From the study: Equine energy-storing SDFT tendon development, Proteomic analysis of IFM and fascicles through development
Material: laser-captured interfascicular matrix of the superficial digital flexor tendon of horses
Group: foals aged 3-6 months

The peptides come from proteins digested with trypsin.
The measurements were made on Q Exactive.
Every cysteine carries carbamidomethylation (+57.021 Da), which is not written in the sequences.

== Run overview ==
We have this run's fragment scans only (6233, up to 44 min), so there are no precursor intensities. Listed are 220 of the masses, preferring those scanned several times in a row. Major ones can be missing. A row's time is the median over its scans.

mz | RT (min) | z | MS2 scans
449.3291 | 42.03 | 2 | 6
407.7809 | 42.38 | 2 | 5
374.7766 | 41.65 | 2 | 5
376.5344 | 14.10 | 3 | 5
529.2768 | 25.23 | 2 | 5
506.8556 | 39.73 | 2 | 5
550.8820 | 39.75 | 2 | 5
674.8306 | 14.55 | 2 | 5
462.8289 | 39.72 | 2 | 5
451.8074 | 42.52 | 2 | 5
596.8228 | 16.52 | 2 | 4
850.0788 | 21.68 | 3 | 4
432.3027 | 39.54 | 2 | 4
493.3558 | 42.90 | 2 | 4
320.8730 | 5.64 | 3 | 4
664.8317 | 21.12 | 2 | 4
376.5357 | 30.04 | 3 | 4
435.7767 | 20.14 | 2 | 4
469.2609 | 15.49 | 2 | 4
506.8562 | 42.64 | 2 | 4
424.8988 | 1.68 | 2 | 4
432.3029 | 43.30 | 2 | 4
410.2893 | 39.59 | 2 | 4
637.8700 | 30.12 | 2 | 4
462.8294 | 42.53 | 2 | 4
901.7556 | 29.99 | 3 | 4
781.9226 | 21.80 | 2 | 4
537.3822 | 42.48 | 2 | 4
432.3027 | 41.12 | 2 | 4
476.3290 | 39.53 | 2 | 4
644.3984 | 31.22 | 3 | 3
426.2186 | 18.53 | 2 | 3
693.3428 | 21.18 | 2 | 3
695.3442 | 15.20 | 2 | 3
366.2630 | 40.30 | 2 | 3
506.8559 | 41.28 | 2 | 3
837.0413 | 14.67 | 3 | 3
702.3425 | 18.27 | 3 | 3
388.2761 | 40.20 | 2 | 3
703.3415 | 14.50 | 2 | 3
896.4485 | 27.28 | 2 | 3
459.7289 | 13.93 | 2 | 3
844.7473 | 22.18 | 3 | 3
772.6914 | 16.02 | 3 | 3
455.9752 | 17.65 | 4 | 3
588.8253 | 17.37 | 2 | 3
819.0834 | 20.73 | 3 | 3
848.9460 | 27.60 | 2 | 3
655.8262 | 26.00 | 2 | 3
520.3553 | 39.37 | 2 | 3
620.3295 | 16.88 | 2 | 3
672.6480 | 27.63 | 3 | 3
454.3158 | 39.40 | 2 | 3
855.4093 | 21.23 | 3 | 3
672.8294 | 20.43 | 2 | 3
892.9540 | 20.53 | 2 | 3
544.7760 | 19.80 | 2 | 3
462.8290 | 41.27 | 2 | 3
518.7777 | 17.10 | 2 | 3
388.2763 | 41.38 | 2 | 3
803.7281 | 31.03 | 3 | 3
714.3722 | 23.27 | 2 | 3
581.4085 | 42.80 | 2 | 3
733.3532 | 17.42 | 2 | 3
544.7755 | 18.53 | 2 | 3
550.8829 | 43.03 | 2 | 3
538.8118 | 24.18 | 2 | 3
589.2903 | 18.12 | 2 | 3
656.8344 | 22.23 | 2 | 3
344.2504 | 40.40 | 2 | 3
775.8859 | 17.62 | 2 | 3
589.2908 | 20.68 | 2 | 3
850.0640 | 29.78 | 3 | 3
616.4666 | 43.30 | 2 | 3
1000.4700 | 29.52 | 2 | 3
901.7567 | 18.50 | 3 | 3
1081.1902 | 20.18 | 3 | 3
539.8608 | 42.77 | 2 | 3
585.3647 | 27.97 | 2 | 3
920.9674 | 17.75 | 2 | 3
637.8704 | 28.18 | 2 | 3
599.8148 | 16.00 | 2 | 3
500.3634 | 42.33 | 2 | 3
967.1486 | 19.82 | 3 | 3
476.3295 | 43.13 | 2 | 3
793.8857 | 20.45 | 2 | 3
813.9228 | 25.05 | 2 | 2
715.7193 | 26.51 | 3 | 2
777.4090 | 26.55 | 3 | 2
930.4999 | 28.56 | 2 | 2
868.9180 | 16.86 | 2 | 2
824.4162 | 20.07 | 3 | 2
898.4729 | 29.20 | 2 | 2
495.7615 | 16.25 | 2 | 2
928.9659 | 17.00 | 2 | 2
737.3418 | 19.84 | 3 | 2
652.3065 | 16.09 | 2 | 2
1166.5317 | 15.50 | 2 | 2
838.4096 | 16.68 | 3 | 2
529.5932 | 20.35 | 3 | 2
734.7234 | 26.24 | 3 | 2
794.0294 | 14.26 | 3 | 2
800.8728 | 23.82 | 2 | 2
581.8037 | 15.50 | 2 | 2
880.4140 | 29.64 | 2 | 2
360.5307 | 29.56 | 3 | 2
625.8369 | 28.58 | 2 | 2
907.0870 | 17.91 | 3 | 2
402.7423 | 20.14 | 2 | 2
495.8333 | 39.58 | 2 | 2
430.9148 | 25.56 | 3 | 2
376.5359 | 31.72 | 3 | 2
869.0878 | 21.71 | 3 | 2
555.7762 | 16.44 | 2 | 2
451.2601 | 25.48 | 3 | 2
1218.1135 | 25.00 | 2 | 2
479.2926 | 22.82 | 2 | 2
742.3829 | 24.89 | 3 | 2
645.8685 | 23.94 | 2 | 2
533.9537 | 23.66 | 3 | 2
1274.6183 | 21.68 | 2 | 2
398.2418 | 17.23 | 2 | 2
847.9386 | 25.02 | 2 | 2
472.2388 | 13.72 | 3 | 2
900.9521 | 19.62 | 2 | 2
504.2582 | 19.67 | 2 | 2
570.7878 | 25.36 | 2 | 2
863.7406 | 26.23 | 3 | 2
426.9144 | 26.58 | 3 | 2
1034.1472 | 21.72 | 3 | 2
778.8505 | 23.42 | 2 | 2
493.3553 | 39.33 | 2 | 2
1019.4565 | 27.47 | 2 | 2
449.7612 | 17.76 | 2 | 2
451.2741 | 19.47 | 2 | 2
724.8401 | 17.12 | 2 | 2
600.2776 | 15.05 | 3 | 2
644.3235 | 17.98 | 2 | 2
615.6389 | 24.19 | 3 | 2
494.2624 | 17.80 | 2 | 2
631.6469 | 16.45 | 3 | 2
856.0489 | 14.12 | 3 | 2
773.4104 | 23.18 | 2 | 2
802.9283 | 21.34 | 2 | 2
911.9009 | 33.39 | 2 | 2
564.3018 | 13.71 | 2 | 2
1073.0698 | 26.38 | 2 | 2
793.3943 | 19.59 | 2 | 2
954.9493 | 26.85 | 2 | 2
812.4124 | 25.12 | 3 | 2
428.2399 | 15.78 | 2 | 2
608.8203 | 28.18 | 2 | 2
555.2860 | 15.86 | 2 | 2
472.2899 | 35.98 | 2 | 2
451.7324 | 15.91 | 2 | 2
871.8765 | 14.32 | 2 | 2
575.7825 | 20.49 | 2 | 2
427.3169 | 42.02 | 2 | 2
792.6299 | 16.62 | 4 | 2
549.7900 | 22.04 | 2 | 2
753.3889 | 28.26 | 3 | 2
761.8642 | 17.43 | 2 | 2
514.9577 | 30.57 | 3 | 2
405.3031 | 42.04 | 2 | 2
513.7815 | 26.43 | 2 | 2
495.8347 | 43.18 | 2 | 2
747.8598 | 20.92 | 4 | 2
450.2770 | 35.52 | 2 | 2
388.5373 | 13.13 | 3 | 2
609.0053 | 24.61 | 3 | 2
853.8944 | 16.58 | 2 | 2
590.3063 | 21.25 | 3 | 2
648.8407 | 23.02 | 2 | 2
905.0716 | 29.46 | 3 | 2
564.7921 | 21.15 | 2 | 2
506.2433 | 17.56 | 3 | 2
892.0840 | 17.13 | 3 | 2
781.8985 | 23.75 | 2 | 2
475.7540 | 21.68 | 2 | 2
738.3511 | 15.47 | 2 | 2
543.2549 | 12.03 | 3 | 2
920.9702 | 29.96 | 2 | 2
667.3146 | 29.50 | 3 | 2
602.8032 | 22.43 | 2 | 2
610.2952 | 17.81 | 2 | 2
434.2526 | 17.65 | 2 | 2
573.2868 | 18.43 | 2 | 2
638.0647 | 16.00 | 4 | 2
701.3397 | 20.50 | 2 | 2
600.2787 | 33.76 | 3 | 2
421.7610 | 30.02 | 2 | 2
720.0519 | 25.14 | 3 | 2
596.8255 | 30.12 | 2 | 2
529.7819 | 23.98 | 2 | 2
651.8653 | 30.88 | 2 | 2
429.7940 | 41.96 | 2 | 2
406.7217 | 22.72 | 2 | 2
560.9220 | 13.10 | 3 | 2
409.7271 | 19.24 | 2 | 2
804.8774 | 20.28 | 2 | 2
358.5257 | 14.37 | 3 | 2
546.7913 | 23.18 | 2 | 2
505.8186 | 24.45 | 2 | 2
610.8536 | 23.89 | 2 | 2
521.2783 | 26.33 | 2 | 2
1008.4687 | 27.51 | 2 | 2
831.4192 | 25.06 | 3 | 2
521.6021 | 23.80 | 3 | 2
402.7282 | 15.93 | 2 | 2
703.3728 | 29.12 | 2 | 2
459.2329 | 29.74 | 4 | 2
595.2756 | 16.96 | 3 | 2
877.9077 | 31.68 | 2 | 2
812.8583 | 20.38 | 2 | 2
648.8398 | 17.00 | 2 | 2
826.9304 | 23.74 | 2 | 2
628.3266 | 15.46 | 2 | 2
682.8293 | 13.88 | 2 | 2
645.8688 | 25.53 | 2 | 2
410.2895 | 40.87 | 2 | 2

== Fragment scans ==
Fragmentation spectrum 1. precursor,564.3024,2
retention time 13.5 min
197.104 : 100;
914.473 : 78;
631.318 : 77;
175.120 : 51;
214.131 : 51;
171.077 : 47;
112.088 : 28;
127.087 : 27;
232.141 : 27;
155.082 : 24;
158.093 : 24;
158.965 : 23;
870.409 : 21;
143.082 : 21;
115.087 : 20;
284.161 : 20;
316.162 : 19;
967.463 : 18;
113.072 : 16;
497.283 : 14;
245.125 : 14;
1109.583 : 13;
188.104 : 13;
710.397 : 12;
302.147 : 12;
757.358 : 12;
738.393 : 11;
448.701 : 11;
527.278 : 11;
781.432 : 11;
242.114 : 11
Putative peptide: GRP(+15.99)GLP(+15.99)GAAGSR - 40%
Peak labels: 175.12 is y1 | 631.32 is y7 | 316.16 is y7^2+ | 914.47 is y10 | 214.13 is b2 | 497.28 is b5 | 738.39 is b8 | 158.09 is y1-17 | 245.13 is y2-17 | 302.15 is y3-17 | 527.28 is y11-17^2+ | 197.10 is b2-17 | 710.40 is a8 | 115.09 is internal AA-28 | 143.08 is internal AA | 171.08 is internal P(+15.99)G | 242.11 is internal P(+15.99)GA | 284.16 is internal P(+15.99)GL | 112.09 is imm(R-17)

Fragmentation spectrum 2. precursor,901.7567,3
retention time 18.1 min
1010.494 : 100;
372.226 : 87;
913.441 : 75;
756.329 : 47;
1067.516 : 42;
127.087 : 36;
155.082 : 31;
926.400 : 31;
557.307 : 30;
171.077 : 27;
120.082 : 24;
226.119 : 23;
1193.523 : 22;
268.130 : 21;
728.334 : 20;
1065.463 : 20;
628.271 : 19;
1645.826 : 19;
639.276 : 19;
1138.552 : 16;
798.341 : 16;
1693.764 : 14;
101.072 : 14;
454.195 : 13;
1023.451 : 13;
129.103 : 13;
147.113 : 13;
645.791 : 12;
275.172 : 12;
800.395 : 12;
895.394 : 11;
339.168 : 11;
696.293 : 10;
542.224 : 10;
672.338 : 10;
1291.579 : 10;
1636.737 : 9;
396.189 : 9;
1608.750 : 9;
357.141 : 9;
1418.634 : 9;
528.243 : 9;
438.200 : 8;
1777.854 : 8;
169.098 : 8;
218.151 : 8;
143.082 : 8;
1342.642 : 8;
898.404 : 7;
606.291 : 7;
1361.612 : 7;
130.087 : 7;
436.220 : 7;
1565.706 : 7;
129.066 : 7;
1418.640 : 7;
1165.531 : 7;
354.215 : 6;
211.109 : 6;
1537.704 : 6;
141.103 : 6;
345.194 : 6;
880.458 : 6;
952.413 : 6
Putative peptide: GAP(+15.99)GDRGEP(+15.99)GPP(+15.99)GPAGFAGPP(+15.99)GADGQPGAK - 55%
Peak labels: 147.11 is y1 | 218.15 is y2 | 275.17 is y3 | 372.23 is y4 | 557.31 is y6 | 672.34 is y7 | 800.40 is y9 | 913.44 is y10 | 1010.49 is y11 | 1067.52 is y12 | 1138.55 is y13 | 1342.64 is y15 | 1777.85 is y20 | 129.07 is b2 | 756.33 is b8 | 926.40 is b10 | 1023.45 is b11 | 1193.52 is b13 | 645.79 is b14^2+ | 1361.61 is b15 | 1418.63 is b16 | 1565.71 is b17 | 1636.74 is b18 | 1693.76 is b19 | 129.10 is y1-18 | 130.09 is y1-17 | 354.22 is y4-18 | 1065.46 is b24-17^2+ | 101.07 is a2 | 728.33 is a8 | 898.40 is a10 | 1165.53 is a13 | 1537.70 is a17 | 1608.75 is a18 | 127.09 is internal GP-28 | 141.10 is internal PA-28 | 143.08 is internal P(+15.99)G-28 | 155.08 is internal GP | 169.10 is internal PA | 171.08 is internal P(+15.99)G | 211.11 is internal PP(+15.99) | 226.12 is internal QP | 268.13 is internal P(+15.99)GP | 339.17 is internal P(+15.99)GPA | 357.14 is internal AP(+15.99)GD | 396.19 is internal P(+15.99)GPAG | 436.22 is internal PP(+15.99)GPA | 438.20 is internal P(+15.99)GPP(+15.99)G | 454.20 is internal PP(+15.99)GAD | 542.22 is internal P(+15.99)GADGQ | 628.27 is internal P(+15.99)GDRGE | 120.08 is imm(F)

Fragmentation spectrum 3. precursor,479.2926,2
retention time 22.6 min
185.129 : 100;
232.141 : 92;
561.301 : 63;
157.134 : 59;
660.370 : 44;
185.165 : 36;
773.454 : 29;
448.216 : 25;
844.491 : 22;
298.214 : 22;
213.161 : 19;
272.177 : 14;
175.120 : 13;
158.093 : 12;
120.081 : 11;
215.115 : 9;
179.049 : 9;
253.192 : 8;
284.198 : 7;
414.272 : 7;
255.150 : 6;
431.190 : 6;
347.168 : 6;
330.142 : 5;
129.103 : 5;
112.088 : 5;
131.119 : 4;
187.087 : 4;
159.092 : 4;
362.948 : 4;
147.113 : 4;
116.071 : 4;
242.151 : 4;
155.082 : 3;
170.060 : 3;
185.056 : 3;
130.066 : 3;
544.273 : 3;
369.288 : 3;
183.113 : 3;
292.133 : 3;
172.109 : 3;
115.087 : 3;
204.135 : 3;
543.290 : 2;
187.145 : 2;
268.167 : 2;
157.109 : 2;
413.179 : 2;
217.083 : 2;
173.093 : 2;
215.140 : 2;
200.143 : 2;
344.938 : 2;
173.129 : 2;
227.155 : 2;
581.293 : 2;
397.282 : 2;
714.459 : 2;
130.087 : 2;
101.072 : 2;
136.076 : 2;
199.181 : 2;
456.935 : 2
Putative peptide: IALVITDGR - 99%
Peak labels: 175.12 is y1 | 232.14 is y2 | 347.17 is y3 | 448.22 is y4 | 561.30 is y5 | 660.37 is y6 | 773.45 is y7 | 844.49 is y8 | 185.13 is b2 | 298.21 is b3 | 397.28 is b4 | 157.11 is y1-18 | 158.09 is y1-17 | 215.12 is y2-17 | 330.14 is y3-17 | 431.19 is y4-17 | 543.29 is y5-18 | 544.27 is y5-17 | 157.13 is a2 | 369.29 is a4 | 185.17 is internal LV-28 | 187.15 is internal IT-28 | 213.16 is internal LV | 215.14 is internal IT | 217.08 is internal TD | 284.20 is internal ALV | 112.09 is imm(R-17)

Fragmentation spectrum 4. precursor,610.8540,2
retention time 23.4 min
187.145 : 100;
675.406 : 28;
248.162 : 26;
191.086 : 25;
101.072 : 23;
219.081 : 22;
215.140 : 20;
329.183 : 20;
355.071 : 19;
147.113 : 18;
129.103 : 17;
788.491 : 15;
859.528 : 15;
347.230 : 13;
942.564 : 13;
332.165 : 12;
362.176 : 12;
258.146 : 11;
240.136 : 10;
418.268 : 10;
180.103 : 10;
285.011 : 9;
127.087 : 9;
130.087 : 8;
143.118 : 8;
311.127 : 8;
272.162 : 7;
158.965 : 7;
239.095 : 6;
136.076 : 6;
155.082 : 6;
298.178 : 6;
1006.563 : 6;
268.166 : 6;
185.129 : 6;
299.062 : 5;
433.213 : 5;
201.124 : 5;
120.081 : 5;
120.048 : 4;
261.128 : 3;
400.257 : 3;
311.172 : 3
Putative peptide: TLM(+15.99)ALGSLAVTK - 99%
Peak labels: 147.11 is y1 | 248.16 is y2 | 347.23 is y3 | 418.27 is y4 | 675.41 is y7 | 788.49 is y8 | 859.53 is y9 | 1006.56 is y10 | 215.14 is b2 | 362.18 is b3 | 433.21 is b4 | 129.10 is y1-18 | 130.09 is y1-17 | 400.26 is y4-18 | 942.56 is y10-64 | 298.18 is b3-64 | 187.15 is a2 | 185.13 is internal AL | 191.09 is internal M(+15.99)A-28 | 201.12 is internal SL | 219.08 is internal M(+15.99)A | 240.14 is internal LGS-18 | 258.15 is internal LGS | 261.13 is internal LM(+15.99) | 272.16 is internal SLA | 329.18 is internal ALGS | 332.17 is internal LM(+15.99)A

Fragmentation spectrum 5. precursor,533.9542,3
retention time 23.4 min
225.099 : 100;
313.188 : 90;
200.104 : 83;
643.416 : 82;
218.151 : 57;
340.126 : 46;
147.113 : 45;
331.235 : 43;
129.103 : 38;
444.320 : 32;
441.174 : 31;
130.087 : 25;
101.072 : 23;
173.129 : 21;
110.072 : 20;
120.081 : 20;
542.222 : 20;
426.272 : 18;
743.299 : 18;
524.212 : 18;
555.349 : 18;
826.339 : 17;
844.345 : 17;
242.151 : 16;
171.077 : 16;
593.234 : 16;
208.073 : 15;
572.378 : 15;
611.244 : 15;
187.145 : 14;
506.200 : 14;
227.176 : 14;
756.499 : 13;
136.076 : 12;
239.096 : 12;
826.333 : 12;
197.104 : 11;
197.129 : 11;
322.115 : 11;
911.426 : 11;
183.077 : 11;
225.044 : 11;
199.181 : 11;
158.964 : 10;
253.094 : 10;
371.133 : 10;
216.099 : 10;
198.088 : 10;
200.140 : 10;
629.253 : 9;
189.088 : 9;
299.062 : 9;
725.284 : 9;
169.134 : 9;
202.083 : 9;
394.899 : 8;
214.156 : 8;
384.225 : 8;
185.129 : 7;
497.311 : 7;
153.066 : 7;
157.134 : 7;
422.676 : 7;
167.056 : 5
Putative peptide: SHDTTSNTLAQLLAK - 99%
Peak labels: 147.11 is y1 | 218.15 is y2 | 331.24 is y3 | 444.32 is y4 | 572.38 is y5 | 643.42 is y6 | 756.50 is y7 | 225.10 is b2 | 340.13 is b3 | 441.17 is b4 | 542.22 is b5 | 629.25 is b6 | 743.30 is b7 | 844.35 is b8 | 422.68 is b8^2+ | 129.10 is y1-18 | 130.09 is y1-17 | 200.14 is y2-18 | 555.35 is y5-17 | 322.12 is b3-18 | 524.21 is b5-18 | 611.24 is b6-18 | 725.28 is b7-18 | 826.33 is b8-18 | 197.10 is a2 | 157.13 is internal LA-28 | 171.08 is internal TS-18 | 185.13 is internal LA | 189.09 is internal TS | 198.09 is internal NT-18 | 199.18 is internal LL-28 | 200.10 is internal AQ | 202.08 is internal SN | 214.16 is internal QL-28 | 216.10 is internal NT | 227.18 is internal LL | 242.15 is internal QL | 253.09 is internal HD | 313.19 is internal LAQ | 426.27 is internal LAQL | 101.07 is imm(Q) | 110.07 is imm(H)

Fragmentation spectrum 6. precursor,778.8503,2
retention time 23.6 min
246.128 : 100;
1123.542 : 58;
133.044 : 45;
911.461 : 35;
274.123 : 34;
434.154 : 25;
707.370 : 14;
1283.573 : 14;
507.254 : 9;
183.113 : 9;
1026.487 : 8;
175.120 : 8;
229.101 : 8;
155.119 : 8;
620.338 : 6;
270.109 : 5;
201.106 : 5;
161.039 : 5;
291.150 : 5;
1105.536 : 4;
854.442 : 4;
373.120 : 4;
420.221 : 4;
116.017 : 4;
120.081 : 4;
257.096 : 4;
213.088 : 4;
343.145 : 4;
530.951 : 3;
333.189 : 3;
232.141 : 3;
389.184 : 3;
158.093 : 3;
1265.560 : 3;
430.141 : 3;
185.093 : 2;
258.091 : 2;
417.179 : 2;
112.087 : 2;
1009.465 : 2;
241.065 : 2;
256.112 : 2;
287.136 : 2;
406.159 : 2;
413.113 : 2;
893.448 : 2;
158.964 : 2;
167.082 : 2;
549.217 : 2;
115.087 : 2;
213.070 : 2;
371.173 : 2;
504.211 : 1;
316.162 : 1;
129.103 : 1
Putative peptide: CLCPDGFSLSSTGR - 99%
Peak labels: 175.12 is y1 | 232.14 is y2 | 333.19 is y3 | 420.22 is y4 | 507.25 is y5 | 620.34 is y6 | 707.37 is y7 | 854.44 is y8 | 911.46 is y9 | 1026.49 is y10 | 1123.54 is y11 | 1283.57 is y12 | 274.12 is b2 | 434.15 is b3 | 158.09 is y1-17 | 316.16 is y3-17 | 893.45 is y9-18 | 1009.47 is y10-17 | 1105.54 is y11-18 | 1265.56 is y12-18 | 256.11 is b2-18 | 133.04 is a1 | 246.13 is a2 | 406.16 is a3 | 185.09 is internal PD-28 | 213.09 is internal PD | 258.09 is internal CP | 270.11 is internal PDG | 371.17 is internal LCP | 373.12 is internal CPD | 417.18 is internal PDGF | 430.14 is internal CPDG | 504.21 is internal PDGFS | 112.09 is imm(R-17) | 120.08 is imm(F)

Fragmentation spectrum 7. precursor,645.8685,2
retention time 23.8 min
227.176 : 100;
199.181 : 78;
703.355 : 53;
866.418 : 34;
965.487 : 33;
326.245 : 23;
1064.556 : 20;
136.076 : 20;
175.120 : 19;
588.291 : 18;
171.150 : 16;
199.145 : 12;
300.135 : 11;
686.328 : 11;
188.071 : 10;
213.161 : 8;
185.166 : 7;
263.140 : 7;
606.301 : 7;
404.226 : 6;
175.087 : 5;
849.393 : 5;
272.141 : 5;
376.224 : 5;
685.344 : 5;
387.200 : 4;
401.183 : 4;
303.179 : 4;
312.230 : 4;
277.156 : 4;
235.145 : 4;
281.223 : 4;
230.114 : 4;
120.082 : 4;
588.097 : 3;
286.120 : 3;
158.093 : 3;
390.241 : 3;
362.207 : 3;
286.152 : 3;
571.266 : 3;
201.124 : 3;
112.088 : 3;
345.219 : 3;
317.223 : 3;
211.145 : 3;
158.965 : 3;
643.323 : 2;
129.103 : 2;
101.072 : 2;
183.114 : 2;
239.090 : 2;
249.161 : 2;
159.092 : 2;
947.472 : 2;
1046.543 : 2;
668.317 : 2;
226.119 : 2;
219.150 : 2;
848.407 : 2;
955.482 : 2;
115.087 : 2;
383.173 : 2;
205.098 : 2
Putative peptide: LIVHQRMHTR - 85%
Peak labels: 175.12 is y1 | 965.49 is y7 | 1064.56 is y8 | 227.18 is b2 | 326.25 is b3 | 158.09 is y1-17 | 947.47 is y7-18 | 1046.54 is y8-18 | 199.18 is a2 | 185.17 is internal IV-28 | 213.16 is internal IV | 101.07 is imm(Q) | 112.09 is imm(R-17)

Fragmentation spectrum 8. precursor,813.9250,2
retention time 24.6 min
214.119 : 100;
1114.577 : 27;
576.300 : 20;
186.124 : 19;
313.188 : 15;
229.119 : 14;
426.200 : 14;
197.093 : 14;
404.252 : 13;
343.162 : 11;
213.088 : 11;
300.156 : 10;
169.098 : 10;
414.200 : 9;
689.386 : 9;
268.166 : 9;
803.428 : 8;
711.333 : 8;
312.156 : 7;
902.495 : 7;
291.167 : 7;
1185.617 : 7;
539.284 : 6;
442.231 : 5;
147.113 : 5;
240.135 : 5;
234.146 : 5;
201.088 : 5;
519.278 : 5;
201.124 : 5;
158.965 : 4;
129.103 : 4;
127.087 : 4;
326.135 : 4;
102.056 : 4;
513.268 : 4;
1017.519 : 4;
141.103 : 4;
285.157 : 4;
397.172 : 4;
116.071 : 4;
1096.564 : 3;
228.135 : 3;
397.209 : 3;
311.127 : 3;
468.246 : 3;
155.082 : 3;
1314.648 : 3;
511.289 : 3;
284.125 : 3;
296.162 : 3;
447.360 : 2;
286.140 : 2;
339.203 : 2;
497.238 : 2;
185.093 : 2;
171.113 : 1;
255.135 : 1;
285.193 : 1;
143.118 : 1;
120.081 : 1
Putative peptide: VNVEAPDVNIGDLGSK - 99%
Peak labels: 147.11 is y1 | 234.15 is y2 | 291.17 is y3 | 404.25 is y4 | 519.28 is y5 | 576.30 is y6 | 689.39 is y7 | 803.43 is y8 | 902.50 is y9 | 1017.52 is y10 | 1114.58 is y11 | 1185.62 is y12 | 1314.65 is y13 | 214.12 is b2 | 313.19 is b3 | 442.23 is b4 | 513.27 is b5 | 129.10 is y1-18 | 1096.56 is y11-18 | 197.09 is b2-17 | 296.16 is b3-17 | 186.12 is a2 | 285.19 is a3 | 141.10 is internal AP-28 | 143.12 is internal IG-28 | 169.10 is internal AP | 171.11 is internal IG | 185.09 is internal PD-28 | 201.09 is internal EA | 201.12 is internal VE-28 | 213.09 is internal PD | 228.14 is internal NI | 229.12 is internal VE | 284.13 is internal APD | 285.16 is internal NIG | 286.14 is internal IGD | 300.16 is internal VEA | 312.16 is internal PDV | 343.16 is internal NVE | 397.21 is internal VEAP | 414.20 is internal NVEA | 426.20 is internal PDVN | 539.28 is internal PDVNI | 102.06 is imm(E)

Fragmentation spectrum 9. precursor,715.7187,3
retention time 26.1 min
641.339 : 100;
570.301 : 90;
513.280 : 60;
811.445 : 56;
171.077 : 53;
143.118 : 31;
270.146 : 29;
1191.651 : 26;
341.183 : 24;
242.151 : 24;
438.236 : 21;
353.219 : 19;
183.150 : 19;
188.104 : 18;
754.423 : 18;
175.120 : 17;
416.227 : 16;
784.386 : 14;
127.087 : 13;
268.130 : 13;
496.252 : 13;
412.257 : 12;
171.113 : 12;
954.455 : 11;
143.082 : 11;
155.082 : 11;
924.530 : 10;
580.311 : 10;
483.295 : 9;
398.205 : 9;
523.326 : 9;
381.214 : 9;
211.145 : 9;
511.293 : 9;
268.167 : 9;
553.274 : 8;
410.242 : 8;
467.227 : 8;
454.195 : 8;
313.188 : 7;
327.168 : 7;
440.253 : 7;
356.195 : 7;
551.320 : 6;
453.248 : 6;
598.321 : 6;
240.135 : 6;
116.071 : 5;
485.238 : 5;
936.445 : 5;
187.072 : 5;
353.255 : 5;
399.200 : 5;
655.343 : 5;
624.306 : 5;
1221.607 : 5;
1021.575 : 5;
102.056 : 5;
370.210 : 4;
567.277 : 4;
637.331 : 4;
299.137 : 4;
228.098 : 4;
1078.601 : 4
Putative peptide: GLP(+15.99)GVAGSLGEP(+15.99)GPLGIAGPP(+15.99)GAR - 70%
Peak labels: 175.12 is y1 | 416.23 is y4 | 513.28 is y5 | 570.30 is y6 | 641.34 is y7 | 754.42 is y8 | 811.45 is y9 | 924.53 is y10 | 1021.58 is y11 | 1078.60 is y12 | 1191.65 is y13 | 171.11 is b2 | 341.18 is b4 | 440.25 is b5 | 511.29 is b6 | 655.34 is b8 | 1221.61 is b14 | 399.20 is y4-17 | 496.25 is y5-17 | 553.27 is y6-17 | 624.31 is y7-17 | 637.33 is b8-18 | 143.12 is a2 | 313.19 is a4 | 412.26 is a5 | 483.30 is a6 | 127.09 is internal GP-28 | 143.08 is internal P(+15.99)G-28 | 155.08 is internal GP | 171.08 is internal P(+15.99)G | 183.15 is internal PL-28 | 187.07 is internal GE | 211.15 is internal PL | 242.15 is internal GIA | 268.13 is internal P(+15.99)GP | 268.17 is internal GPL | 270.15 is internal P(+15.99)GV | 381.21 is internal P(+15.99)GPL | 398.21 is internal P(+15.99)GVAG | 438.24 is internal P(+15.99)GPLG | 485.24 is internal P(+15.99)GVAGS | 551.32 is internal P(+15.99)GPLGI | 102.06 is imm(E)

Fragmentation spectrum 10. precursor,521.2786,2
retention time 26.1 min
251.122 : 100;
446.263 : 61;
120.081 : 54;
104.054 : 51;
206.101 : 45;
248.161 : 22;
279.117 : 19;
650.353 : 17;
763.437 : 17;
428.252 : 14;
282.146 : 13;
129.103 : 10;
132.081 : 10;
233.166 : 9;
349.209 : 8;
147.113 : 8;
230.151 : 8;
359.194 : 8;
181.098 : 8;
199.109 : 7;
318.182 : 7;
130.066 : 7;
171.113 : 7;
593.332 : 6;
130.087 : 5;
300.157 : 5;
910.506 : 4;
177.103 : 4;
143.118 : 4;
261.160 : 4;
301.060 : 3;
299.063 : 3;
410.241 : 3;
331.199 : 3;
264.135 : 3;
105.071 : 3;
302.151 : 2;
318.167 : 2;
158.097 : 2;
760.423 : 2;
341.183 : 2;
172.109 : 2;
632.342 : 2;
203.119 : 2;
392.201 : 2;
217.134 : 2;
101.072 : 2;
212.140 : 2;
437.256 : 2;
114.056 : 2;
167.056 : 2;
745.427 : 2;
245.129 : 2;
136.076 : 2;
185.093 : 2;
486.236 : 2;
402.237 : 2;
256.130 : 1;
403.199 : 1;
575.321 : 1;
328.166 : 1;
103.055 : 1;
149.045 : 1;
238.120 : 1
Putative peptide: MFLGFPTTK - 99%
Peak labels: 147.11 is y1 | 248.16 is y2 | 349.21 is y3 | 446.26 is y4 | 593.33 is y5 | 650.35 is y6 | 763.44 is y7 | 910.51 is y8 | 279.12 is b2 | 392.20 is b3 | 129.10 is y1-18 | 130.09 is y1-17 | 230.15 is y2-18 | 331.20 is y3-18 | 428.25 is y4-18 | 575.32 is y5-18 | 632.34 is y6-18 | 745.43 is y7-18 | 251.12 is a2 | 143.12 is internal LG-28 | 171.11 is internal LG | 181.10 is internal PT-18 | 199.11 is internal PT | 217.13 is internal FP-28 | 233.17 is internal FL-28 | 245.13 is internal FP | 261.16 is internal FL | 282.15 is internal PTT-18 | 300.16 is internal PTT | 302.15 is internal GFP | 318.18 is internal FLG | 403.20 is internal GFPT | 104.05 is imm(M) | 120.08 is imm(F)

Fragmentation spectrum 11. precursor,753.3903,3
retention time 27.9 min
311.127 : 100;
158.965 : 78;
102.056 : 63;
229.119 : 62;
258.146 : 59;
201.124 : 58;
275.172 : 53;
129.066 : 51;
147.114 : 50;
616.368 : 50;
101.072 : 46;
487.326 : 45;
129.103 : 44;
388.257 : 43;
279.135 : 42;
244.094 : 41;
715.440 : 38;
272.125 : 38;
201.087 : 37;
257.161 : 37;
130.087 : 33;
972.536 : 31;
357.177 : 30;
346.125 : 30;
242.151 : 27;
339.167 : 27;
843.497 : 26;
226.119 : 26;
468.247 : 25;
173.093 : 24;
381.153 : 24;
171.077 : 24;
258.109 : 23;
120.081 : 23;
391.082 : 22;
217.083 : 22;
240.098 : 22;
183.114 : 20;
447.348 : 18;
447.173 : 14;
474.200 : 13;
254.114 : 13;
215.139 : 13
Putative peptide: EAALTSEEVGADLEQVEVLQK - 99%
Peak labels: 147.11 is y1 | 275.17 is y2 | 388.26 is y3 | 487.33 is y4 | 616.37 is y5 | 715.44 is y6 | 843.50 is y7 | 972.54 is y8 | 201.09 is b2 | 272.13 is b3 | 129.10 is y1-18 | 130.09 is y1-17 | 257.16 is y2-18 | 258.15 is y2-17 | 254.11 is b3-18 | 468.25 is b5-18 | 102.06 is a1 | 173.09 is a2 | 129.07 is internal GA | 201.12 is internal EV-28 | 215.14 is internal LT | 217.08 is internal SE | 229.12 is internal EV | 240.10 is internal EQ-18 | 242.15 is internal LQ | 244.09 is internal GAD | 258.11 is internal EQ | 339.17 is internal EQV-18 | 346.13 is internal SEE | 357.18 is internal EQV | 447.17 is internal TSEE | 101.07 is imm(Q)

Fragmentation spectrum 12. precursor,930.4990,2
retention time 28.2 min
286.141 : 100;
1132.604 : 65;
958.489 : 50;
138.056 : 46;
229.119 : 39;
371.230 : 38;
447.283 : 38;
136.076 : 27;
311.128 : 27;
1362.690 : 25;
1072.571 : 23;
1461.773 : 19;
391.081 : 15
Putative peptide: LDGLVETPTGYIESLPR - 90%
Peak labels: 1132.60 is y10 | 1362.69 is y12 | 1461.77 is y13 | 229.12 is b2 | 286.14 is b3 | 136.08 is imm(Y)

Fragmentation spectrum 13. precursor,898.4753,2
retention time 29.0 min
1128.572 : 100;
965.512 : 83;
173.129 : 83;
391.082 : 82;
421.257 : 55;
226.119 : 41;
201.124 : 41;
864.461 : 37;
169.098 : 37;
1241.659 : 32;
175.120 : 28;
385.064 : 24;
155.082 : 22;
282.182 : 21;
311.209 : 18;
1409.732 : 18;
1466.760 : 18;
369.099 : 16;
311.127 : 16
Putative peptide: SLEGPALYTGSALDFVR - 90%
Peak labels: 175.12 is y1 | 421.26 is y3 | 864.46 is y8 | 965.51 is y9 | 1128.57 is y10 | 1241.66 is y11 | 1466.76 is y14 | 201.12 is b2 | 173.13 is a2 | 155.08 is internal GP | 169.10 is internal PA | 226.12 is internal GPA | 282.18 is internal PAL

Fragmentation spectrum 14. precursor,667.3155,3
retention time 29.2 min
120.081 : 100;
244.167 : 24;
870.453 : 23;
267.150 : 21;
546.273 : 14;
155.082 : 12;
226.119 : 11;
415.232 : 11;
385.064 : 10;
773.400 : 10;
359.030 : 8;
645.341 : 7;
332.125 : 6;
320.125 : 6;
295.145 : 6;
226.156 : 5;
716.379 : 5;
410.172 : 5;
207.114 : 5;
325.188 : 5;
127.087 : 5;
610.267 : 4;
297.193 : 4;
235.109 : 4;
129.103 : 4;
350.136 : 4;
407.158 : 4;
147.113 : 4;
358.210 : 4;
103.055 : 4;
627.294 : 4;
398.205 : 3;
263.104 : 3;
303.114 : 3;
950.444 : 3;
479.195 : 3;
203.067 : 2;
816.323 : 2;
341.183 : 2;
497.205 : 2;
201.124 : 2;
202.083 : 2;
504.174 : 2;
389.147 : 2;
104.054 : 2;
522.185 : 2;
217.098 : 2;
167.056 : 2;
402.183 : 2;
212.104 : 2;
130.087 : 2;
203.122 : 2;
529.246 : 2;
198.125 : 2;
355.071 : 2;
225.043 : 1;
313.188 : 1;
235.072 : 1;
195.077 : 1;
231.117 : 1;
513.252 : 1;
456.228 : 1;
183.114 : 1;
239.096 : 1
Putative peptide: FFDSFGDLSNPGAVMGNPK - 99%
Peak labels: 147.11 is y1 | 244.17 is y2 | 358.21 is y3 | 415.23 is y4 | 546.27 is y5 | 645.34 is y6 | 716.38 is y7 | 773.40 is y8 | 870.45 is y9 | 295.15 is b2 | 410.17 is b3 | 497.21 is b4 | 816.32 is b7 | 129.10 is y1-18 | 130.09 is y1-17 | 226.16 is y2-18 | 341.18 is y3-17 | 398.21 is y4-17 | 529.25 is y5-17 | 479.20 is b4-18 | 267.15 is a2 | 127.09 is internal PG-28 | 155.08 is internal PG | 183.11 is internal LS-18 | 201.12 is internal LS | 202.08 is internal SN | 203.07 is internal DS | 203.12 is internal VM-28 | 207.11 is internal SF-28 | 212.10 is internal NP | 217.10 is internal SF-18 | 226.12 is internal PGA | 231.12 is internal VM | 235.11 is internal SF | 263.10 is internal FD | 303.11 is internal MGN | 320.13 is internal FGD | 325.19 is internal PGAV | 332.13 is internal FDS-18 | 350.14 is internal FDS | 402.18 is internal VMGN | 407.16 is internal DSFG | 456.23 is internal PGAVM | 513.25 is internal PGAVMG | 104.05 is imm(M) | 120.08 is imm(F)

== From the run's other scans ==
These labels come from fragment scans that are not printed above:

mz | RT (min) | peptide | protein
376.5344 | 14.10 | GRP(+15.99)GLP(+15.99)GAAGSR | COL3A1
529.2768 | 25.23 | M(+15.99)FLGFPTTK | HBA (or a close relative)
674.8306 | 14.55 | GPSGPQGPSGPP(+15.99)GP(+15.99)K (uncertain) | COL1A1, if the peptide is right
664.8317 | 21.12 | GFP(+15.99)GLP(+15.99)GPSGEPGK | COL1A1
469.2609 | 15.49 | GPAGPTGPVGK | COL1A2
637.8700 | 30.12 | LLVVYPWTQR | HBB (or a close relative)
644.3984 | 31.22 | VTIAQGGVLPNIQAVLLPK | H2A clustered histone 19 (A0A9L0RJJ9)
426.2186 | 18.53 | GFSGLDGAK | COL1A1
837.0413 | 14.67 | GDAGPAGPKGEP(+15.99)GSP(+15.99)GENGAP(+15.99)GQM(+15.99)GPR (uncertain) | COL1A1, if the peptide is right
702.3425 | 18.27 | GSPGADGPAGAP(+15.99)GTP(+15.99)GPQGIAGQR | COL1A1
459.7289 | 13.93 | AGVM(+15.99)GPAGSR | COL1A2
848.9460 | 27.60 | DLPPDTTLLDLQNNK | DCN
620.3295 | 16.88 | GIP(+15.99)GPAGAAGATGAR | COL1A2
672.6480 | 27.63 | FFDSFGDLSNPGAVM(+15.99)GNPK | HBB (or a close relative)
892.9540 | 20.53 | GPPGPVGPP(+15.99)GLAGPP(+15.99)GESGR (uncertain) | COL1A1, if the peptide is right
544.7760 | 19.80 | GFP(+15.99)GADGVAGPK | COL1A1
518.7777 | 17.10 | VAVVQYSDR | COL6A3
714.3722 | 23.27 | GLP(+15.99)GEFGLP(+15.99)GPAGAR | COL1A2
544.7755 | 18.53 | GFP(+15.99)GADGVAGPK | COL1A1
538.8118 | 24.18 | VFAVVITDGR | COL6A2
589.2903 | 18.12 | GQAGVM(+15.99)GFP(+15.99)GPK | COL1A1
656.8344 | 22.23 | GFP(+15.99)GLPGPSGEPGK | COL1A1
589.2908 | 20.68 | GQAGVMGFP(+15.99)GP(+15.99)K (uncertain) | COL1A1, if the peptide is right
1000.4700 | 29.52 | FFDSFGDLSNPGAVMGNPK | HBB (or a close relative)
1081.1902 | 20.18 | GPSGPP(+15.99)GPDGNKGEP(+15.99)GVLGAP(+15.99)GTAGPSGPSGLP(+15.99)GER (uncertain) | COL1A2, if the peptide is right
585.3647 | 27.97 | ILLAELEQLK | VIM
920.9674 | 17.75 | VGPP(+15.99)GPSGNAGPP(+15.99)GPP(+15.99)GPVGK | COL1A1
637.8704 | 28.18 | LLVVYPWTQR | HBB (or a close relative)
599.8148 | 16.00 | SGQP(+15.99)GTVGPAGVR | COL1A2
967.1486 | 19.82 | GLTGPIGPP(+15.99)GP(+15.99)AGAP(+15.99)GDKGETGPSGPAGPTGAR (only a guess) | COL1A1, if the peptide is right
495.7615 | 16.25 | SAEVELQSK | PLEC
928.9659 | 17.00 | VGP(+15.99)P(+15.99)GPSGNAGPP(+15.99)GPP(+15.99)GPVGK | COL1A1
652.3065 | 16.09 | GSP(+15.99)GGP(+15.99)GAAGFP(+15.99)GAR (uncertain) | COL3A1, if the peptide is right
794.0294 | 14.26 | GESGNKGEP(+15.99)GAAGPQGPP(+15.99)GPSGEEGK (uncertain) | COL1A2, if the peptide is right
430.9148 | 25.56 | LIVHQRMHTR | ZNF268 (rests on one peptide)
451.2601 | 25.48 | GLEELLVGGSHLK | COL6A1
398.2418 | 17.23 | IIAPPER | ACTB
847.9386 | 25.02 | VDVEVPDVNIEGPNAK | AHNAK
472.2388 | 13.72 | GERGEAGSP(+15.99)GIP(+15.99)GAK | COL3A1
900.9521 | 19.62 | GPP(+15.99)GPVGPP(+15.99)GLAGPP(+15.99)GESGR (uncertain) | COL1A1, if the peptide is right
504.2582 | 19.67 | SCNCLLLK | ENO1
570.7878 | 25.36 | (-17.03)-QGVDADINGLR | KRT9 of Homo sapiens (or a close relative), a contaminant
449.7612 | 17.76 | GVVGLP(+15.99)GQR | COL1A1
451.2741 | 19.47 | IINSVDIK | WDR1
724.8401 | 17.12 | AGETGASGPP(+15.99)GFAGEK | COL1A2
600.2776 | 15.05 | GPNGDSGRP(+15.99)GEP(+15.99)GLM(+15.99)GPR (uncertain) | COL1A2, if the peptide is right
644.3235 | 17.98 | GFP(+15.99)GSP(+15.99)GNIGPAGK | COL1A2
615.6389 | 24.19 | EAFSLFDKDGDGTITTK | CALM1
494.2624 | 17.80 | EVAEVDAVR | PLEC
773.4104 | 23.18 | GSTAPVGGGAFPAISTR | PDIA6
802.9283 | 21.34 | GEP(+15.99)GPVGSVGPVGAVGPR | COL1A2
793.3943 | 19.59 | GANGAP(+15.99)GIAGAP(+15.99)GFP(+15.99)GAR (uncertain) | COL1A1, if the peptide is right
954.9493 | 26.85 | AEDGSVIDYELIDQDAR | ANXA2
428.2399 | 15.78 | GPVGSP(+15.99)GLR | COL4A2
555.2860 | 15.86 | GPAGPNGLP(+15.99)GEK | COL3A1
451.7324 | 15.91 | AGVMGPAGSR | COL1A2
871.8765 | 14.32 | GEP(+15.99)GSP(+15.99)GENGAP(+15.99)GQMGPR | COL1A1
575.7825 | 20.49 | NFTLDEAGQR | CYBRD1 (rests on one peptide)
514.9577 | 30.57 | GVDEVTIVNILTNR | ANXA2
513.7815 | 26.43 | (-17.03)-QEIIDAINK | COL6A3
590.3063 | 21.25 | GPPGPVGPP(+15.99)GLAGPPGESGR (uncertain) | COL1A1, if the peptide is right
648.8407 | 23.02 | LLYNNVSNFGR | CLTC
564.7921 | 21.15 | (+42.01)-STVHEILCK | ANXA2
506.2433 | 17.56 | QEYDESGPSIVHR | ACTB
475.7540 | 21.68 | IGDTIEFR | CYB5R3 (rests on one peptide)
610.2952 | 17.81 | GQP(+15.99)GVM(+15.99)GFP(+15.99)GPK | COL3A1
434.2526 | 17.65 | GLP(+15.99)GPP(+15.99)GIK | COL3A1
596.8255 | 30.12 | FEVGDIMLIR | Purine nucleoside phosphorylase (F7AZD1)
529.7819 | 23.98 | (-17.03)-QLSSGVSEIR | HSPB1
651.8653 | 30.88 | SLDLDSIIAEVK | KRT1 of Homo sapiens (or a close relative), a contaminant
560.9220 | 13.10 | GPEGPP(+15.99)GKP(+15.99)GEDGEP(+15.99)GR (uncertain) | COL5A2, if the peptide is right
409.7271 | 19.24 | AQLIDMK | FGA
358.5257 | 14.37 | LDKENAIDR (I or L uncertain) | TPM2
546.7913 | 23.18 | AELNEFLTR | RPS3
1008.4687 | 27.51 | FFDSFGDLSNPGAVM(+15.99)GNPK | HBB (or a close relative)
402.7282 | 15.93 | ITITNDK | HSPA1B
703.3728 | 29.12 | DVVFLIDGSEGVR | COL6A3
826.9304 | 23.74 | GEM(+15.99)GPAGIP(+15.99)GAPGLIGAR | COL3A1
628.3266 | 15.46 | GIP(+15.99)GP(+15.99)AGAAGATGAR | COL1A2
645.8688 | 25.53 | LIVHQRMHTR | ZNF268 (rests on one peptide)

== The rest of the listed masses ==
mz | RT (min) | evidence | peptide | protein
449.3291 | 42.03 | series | likely an ethoxylated polymer, one of a series 44.026 Da apart in neutral mass | -
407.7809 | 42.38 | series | likely an ethoxylated polymer, one of a series 44.026 Da apart in neutral mass | -
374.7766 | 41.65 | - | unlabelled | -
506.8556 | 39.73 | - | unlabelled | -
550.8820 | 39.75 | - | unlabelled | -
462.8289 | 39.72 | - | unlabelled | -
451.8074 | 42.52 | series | likely an ethoxylated polymer, one of a series 44.026 Da apart in neutral mass | -
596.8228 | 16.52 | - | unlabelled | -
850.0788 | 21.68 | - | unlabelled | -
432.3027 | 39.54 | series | likely an ethoxylated polymer, one of a series 44.026 Da apart in neutral mass | -
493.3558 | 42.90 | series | likely an ethoxylated polymer, one of a series 44.026 Da apart in neutral mass | -
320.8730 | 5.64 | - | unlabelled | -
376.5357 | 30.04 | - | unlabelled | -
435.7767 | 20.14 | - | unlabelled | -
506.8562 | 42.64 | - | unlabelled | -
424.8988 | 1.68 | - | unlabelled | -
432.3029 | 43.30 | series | likely an ethoxylated polymer, one of a series 44.026 Da apart in neutral mass | -
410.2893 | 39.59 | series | likely an ethoxylated polymer, one of a series 44.026 Da apart in neutral mass | -
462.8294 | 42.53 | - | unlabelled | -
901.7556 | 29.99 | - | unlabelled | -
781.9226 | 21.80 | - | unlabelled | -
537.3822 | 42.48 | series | likely an ethoxylated polymer, one of a series 44.026 Da apart in neutral mass | -
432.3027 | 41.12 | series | likely an ethoxylated polymer, one of a series 44.026 Da apart in neutral mass | -
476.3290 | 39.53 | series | likely an ethoxylated polymer, one of a series 44.026 Da apart in neutral mass | -
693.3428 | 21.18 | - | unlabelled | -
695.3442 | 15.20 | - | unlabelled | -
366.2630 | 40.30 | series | likely an ethoxylated polymer, one of a series 44.026 Da apart in neutral mass | -
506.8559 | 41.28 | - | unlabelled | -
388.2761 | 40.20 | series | likely an ethoxylated polymer, one of a series 44.026 Da apart in neutral mass | -
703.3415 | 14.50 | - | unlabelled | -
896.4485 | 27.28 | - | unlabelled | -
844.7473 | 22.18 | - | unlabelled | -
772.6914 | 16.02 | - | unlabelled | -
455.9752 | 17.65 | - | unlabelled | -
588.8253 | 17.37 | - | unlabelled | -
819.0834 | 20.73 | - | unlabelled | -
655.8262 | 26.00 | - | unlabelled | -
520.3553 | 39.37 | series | likely an ethoxylated polymer, one of a series 44.026 Da apart in neutral mass | -
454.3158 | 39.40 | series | likely an ethoxylated polymer, one of a series 44.026 Da apart in neutral mass | -
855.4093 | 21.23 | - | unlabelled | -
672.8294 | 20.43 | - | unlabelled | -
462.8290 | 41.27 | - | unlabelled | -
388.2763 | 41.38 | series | likely an ethoxylated polymer, one of a series 44.026 Da apart in neutral mass | -
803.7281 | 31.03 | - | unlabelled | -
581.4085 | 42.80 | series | likely an ethoxylated polymer, one of a series 44.026 Da apart in neutral mass | -
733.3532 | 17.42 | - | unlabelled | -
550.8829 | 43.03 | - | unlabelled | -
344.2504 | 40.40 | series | likely an ethoxylated polymer, one of a series 44.026 Da apart in neutral mass | -
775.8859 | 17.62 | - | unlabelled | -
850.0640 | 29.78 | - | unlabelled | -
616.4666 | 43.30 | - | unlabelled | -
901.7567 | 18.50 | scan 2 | GAP(+15.99)GDRGEP(+15.99)GPP(+15.99)GPAGFAGPP(+15.99)GADGQPGAK (uncertain) | COL1A1, if the peptide is right
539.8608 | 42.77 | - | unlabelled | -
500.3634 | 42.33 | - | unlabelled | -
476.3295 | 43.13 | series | likely an ethoxylated polymer, one of a series 44.026 Da apart in neutral mass | -
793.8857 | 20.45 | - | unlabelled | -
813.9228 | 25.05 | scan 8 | VNVEAPDVNIGDLGSK | AHNAK
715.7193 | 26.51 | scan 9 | GLP(+15.99)GVAGSLGEP(+15.99)GPLGIAGPP(+15.99)GAR (uncertain) | COL1A2, if the peptide is right
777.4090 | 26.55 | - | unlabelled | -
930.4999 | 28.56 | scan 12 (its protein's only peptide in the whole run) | LDGLVETPTGYIESLPR | NAP1L1 (rests on one peptide)
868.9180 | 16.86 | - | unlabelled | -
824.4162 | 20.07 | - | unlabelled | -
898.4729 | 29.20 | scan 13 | SLEGPALYTGSALDFVR | COL6A3
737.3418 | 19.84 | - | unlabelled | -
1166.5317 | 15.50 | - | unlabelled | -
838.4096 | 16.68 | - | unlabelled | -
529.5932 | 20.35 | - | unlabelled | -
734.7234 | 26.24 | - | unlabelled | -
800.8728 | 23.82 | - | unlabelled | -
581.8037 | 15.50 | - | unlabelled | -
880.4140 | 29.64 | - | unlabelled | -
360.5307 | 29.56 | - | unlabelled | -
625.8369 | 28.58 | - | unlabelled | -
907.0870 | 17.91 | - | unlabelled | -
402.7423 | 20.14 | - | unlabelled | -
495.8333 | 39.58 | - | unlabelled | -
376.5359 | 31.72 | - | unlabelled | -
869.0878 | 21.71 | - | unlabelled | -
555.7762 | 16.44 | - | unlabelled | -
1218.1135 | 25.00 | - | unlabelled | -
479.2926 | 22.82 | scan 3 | IALVITDGR | COL6A1
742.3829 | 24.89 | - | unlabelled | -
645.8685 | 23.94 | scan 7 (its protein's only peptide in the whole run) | LIVHQRMHTR | ZNF268 (rests on one peptide)
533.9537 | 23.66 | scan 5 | SHDTTSNTLAQLLAK | CAVIN3
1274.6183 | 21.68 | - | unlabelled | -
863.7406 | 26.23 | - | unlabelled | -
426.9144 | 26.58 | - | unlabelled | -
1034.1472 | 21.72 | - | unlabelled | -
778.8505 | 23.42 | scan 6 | CLCPDGFSLSSTGR | FBN1
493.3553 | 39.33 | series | likely an ethoxylated polymer, one of a series 44.026 Da apart in neutral mass | -
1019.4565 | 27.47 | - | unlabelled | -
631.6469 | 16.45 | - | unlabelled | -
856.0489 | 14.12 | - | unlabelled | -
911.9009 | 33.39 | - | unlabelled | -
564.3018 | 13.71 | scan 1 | GRP(+15.99)GLP(+15.99)GAAGSR (only a guess) | COL3A1, if the peptide is right
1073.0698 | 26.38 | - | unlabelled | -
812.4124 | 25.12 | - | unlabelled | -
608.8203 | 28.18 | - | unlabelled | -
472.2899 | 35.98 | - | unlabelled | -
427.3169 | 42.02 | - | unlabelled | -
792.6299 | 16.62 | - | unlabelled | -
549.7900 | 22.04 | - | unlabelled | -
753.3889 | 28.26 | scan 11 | EAALTSEEVGADLEQVEVLQK | SPTAN1
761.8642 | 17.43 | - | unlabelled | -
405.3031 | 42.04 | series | likely an ethoxylated polymer, one of a series 44.026 Da apart in neutral mass | -
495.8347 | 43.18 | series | likely an ethoxylated polymer, one of a series 44.026 Da apart in neutral mass | -
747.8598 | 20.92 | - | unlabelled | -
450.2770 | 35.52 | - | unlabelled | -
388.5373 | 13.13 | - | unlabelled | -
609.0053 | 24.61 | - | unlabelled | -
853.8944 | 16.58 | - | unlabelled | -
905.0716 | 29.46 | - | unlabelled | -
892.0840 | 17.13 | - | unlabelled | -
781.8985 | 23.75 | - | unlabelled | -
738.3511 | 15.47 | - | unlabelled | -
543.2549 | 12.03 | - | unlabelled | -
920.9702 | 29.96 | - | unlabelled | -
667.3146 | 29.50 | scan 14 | FFDSFGDLSNPGAVMGNPK | HBB (or a close relative)
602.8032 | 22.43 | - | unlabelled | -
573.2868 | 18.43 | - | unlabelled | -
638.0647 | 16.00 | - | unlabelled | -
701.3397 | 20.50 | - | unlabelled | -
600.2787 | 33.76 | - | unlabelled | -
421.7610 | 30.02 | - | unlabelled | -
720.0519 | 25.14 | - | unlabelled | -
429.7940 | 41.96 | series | likely an ethoxylated polymer, one of a series 44.026 Da apart in neutral mass | -
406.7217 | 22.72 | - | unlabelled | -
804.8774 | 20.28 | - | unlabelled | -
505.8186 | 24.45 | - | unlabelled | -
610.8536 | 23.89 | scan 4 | TLM(+15.99)ALGSLAVTK | SIDT2
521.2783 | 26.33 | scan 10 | MFLGFPTTK | HBA (or a close relative)
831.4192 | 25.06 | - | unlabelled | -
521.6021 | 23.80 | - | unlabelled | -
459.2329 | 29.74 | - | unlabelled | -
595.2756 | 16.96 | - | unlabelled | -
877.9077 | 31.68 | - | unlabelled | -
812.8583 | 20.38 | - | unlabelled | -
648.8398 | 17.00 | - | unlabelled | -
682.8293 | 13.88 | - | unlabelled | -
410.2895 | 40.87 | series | likely an ethoxylated polymer, one of a series 44.026 Da apart in neutral mass | -

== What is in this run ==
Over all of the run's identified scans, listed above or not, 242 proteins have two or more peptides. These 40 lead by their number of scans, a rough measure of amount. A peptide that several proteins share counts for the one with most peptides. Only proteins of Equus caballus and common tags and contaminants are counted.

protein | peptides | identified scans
Collagen type I alpha 1 chain (COL1A1, A0A9L0RB71) | 45 | 170
Collagen alpha-3(VI) chain (COL6A3, A0A5F5PTP6) | 81 | 108
Collagen type I alpha 2 chain (COL1A2, F6RTI8) | 48 | 98
AHNAK nucleoprotein (AHNAK, A0A3Q2HJF2) | 78 | 84
Vimentin (VIM, F7B5C4) | 40 | 67
Collagen type III alpha 1 chain (COL3A1, A0A9L0T3T3) | 32 | 65
Actin, cytoplasmic 1 (ACTB, P60708) | 26 | 59
Filamin A (FLNA, F7BH02) | 52 | 54
Myosin-9 (MYH9, F6X485) | 46 | 54
Fibrillin-1 (FBN1, F7CKI7) | 46 | 51
Basement membrane-specific heparan sulfate proteoglycan core protein (HSPG2, F7C0I7) | 38 | 43
Prelamin-A/C (LMNA, A0A9L0R6R8) | 34 | 43
Plectin (PLEC, A0A9L0RSR0) | 40 | 40
Collagen alpha-1(XIV) chain (COL14A1, A0A9L0RD15) | 32 | 37
Keratin, type II cytoskeletal 1 (KRT1, P04264, Homo sapiens), a common contaminant | 23 | 35
Annexin (ANXA2, A0A9L0RJG1) | 22 | 35
Hemoglobin subunit alpha (HBA, P01958) | 7 | 35
Collagen alpha-2(VI) chain (COL6A2, A0A9L0T114) | 26 | 33
Hemoglobin subunit beta (HBB, P02062) | 10 | 32
Keratin, type I cytoskeletal 10 (KRT10, P13645, Homo sapiens), a common contaminant | 22 | 30
Albumin (ALB, P35747) | 25 | 27
F-actin cross-linking protein (ACTN4, A0A3Q2I5S8) | 21 | 26
Collagen alpha-1(VI) chain (COL6A1, A0A3Q2KM06) | 17 | 26
Keratin, type I cytoskeletal 9 (KRT9, P35527, Homo sapiens), a common contaminant | 17 | 24
Laminin subunit gamma-1 (LAMC1, F7CV04) | 19 | 22
Vinculin (VCL, A0A9L0RX02) | 21 | 21
Alpha-2-macroglobulin (A2M, F6RI47) | 19 | 21
Myosin-11 (MYH11, A0A9L0S090) | 18 | 18
Keratin, type II cytoskeletal 2 epidermal (KRT2, P35908, Homo sapiens), a common contaminant | 17 | 18
Laminin subunit beta 2 (LAMB2, F7BK38) | 16 | 17
Fibronectin (FN1, Q28377) | 15 | 16
Moesin (MSN, A0A3Q2HM18) | 15 | 16
Tropomyosin alpha-4 chain (TPM4, P02561) | 15 | 15
Annexin A1 (ANXA1, Q8HZM6) | 14 | 15
Purine nucleoside phosphorylase (LOC100072592, F7AZD1) | 12 | 15
Decorin (DCN, O46542) | 10 | 15
Tubulin beta chain (TUBB, A0A3Q2HLJ4) | 9 | 15
Spectrin alpha chain, non-erythrocytic 1 (SPTAN1, A0A3Q2LB26) | 14 | 14
Heat shock protein family A (Hsp70) member 1B (HSPA1B, A0A9L0T578) | 12 | 14
Uncharacterized protein (F7ANC9) | 10 | 13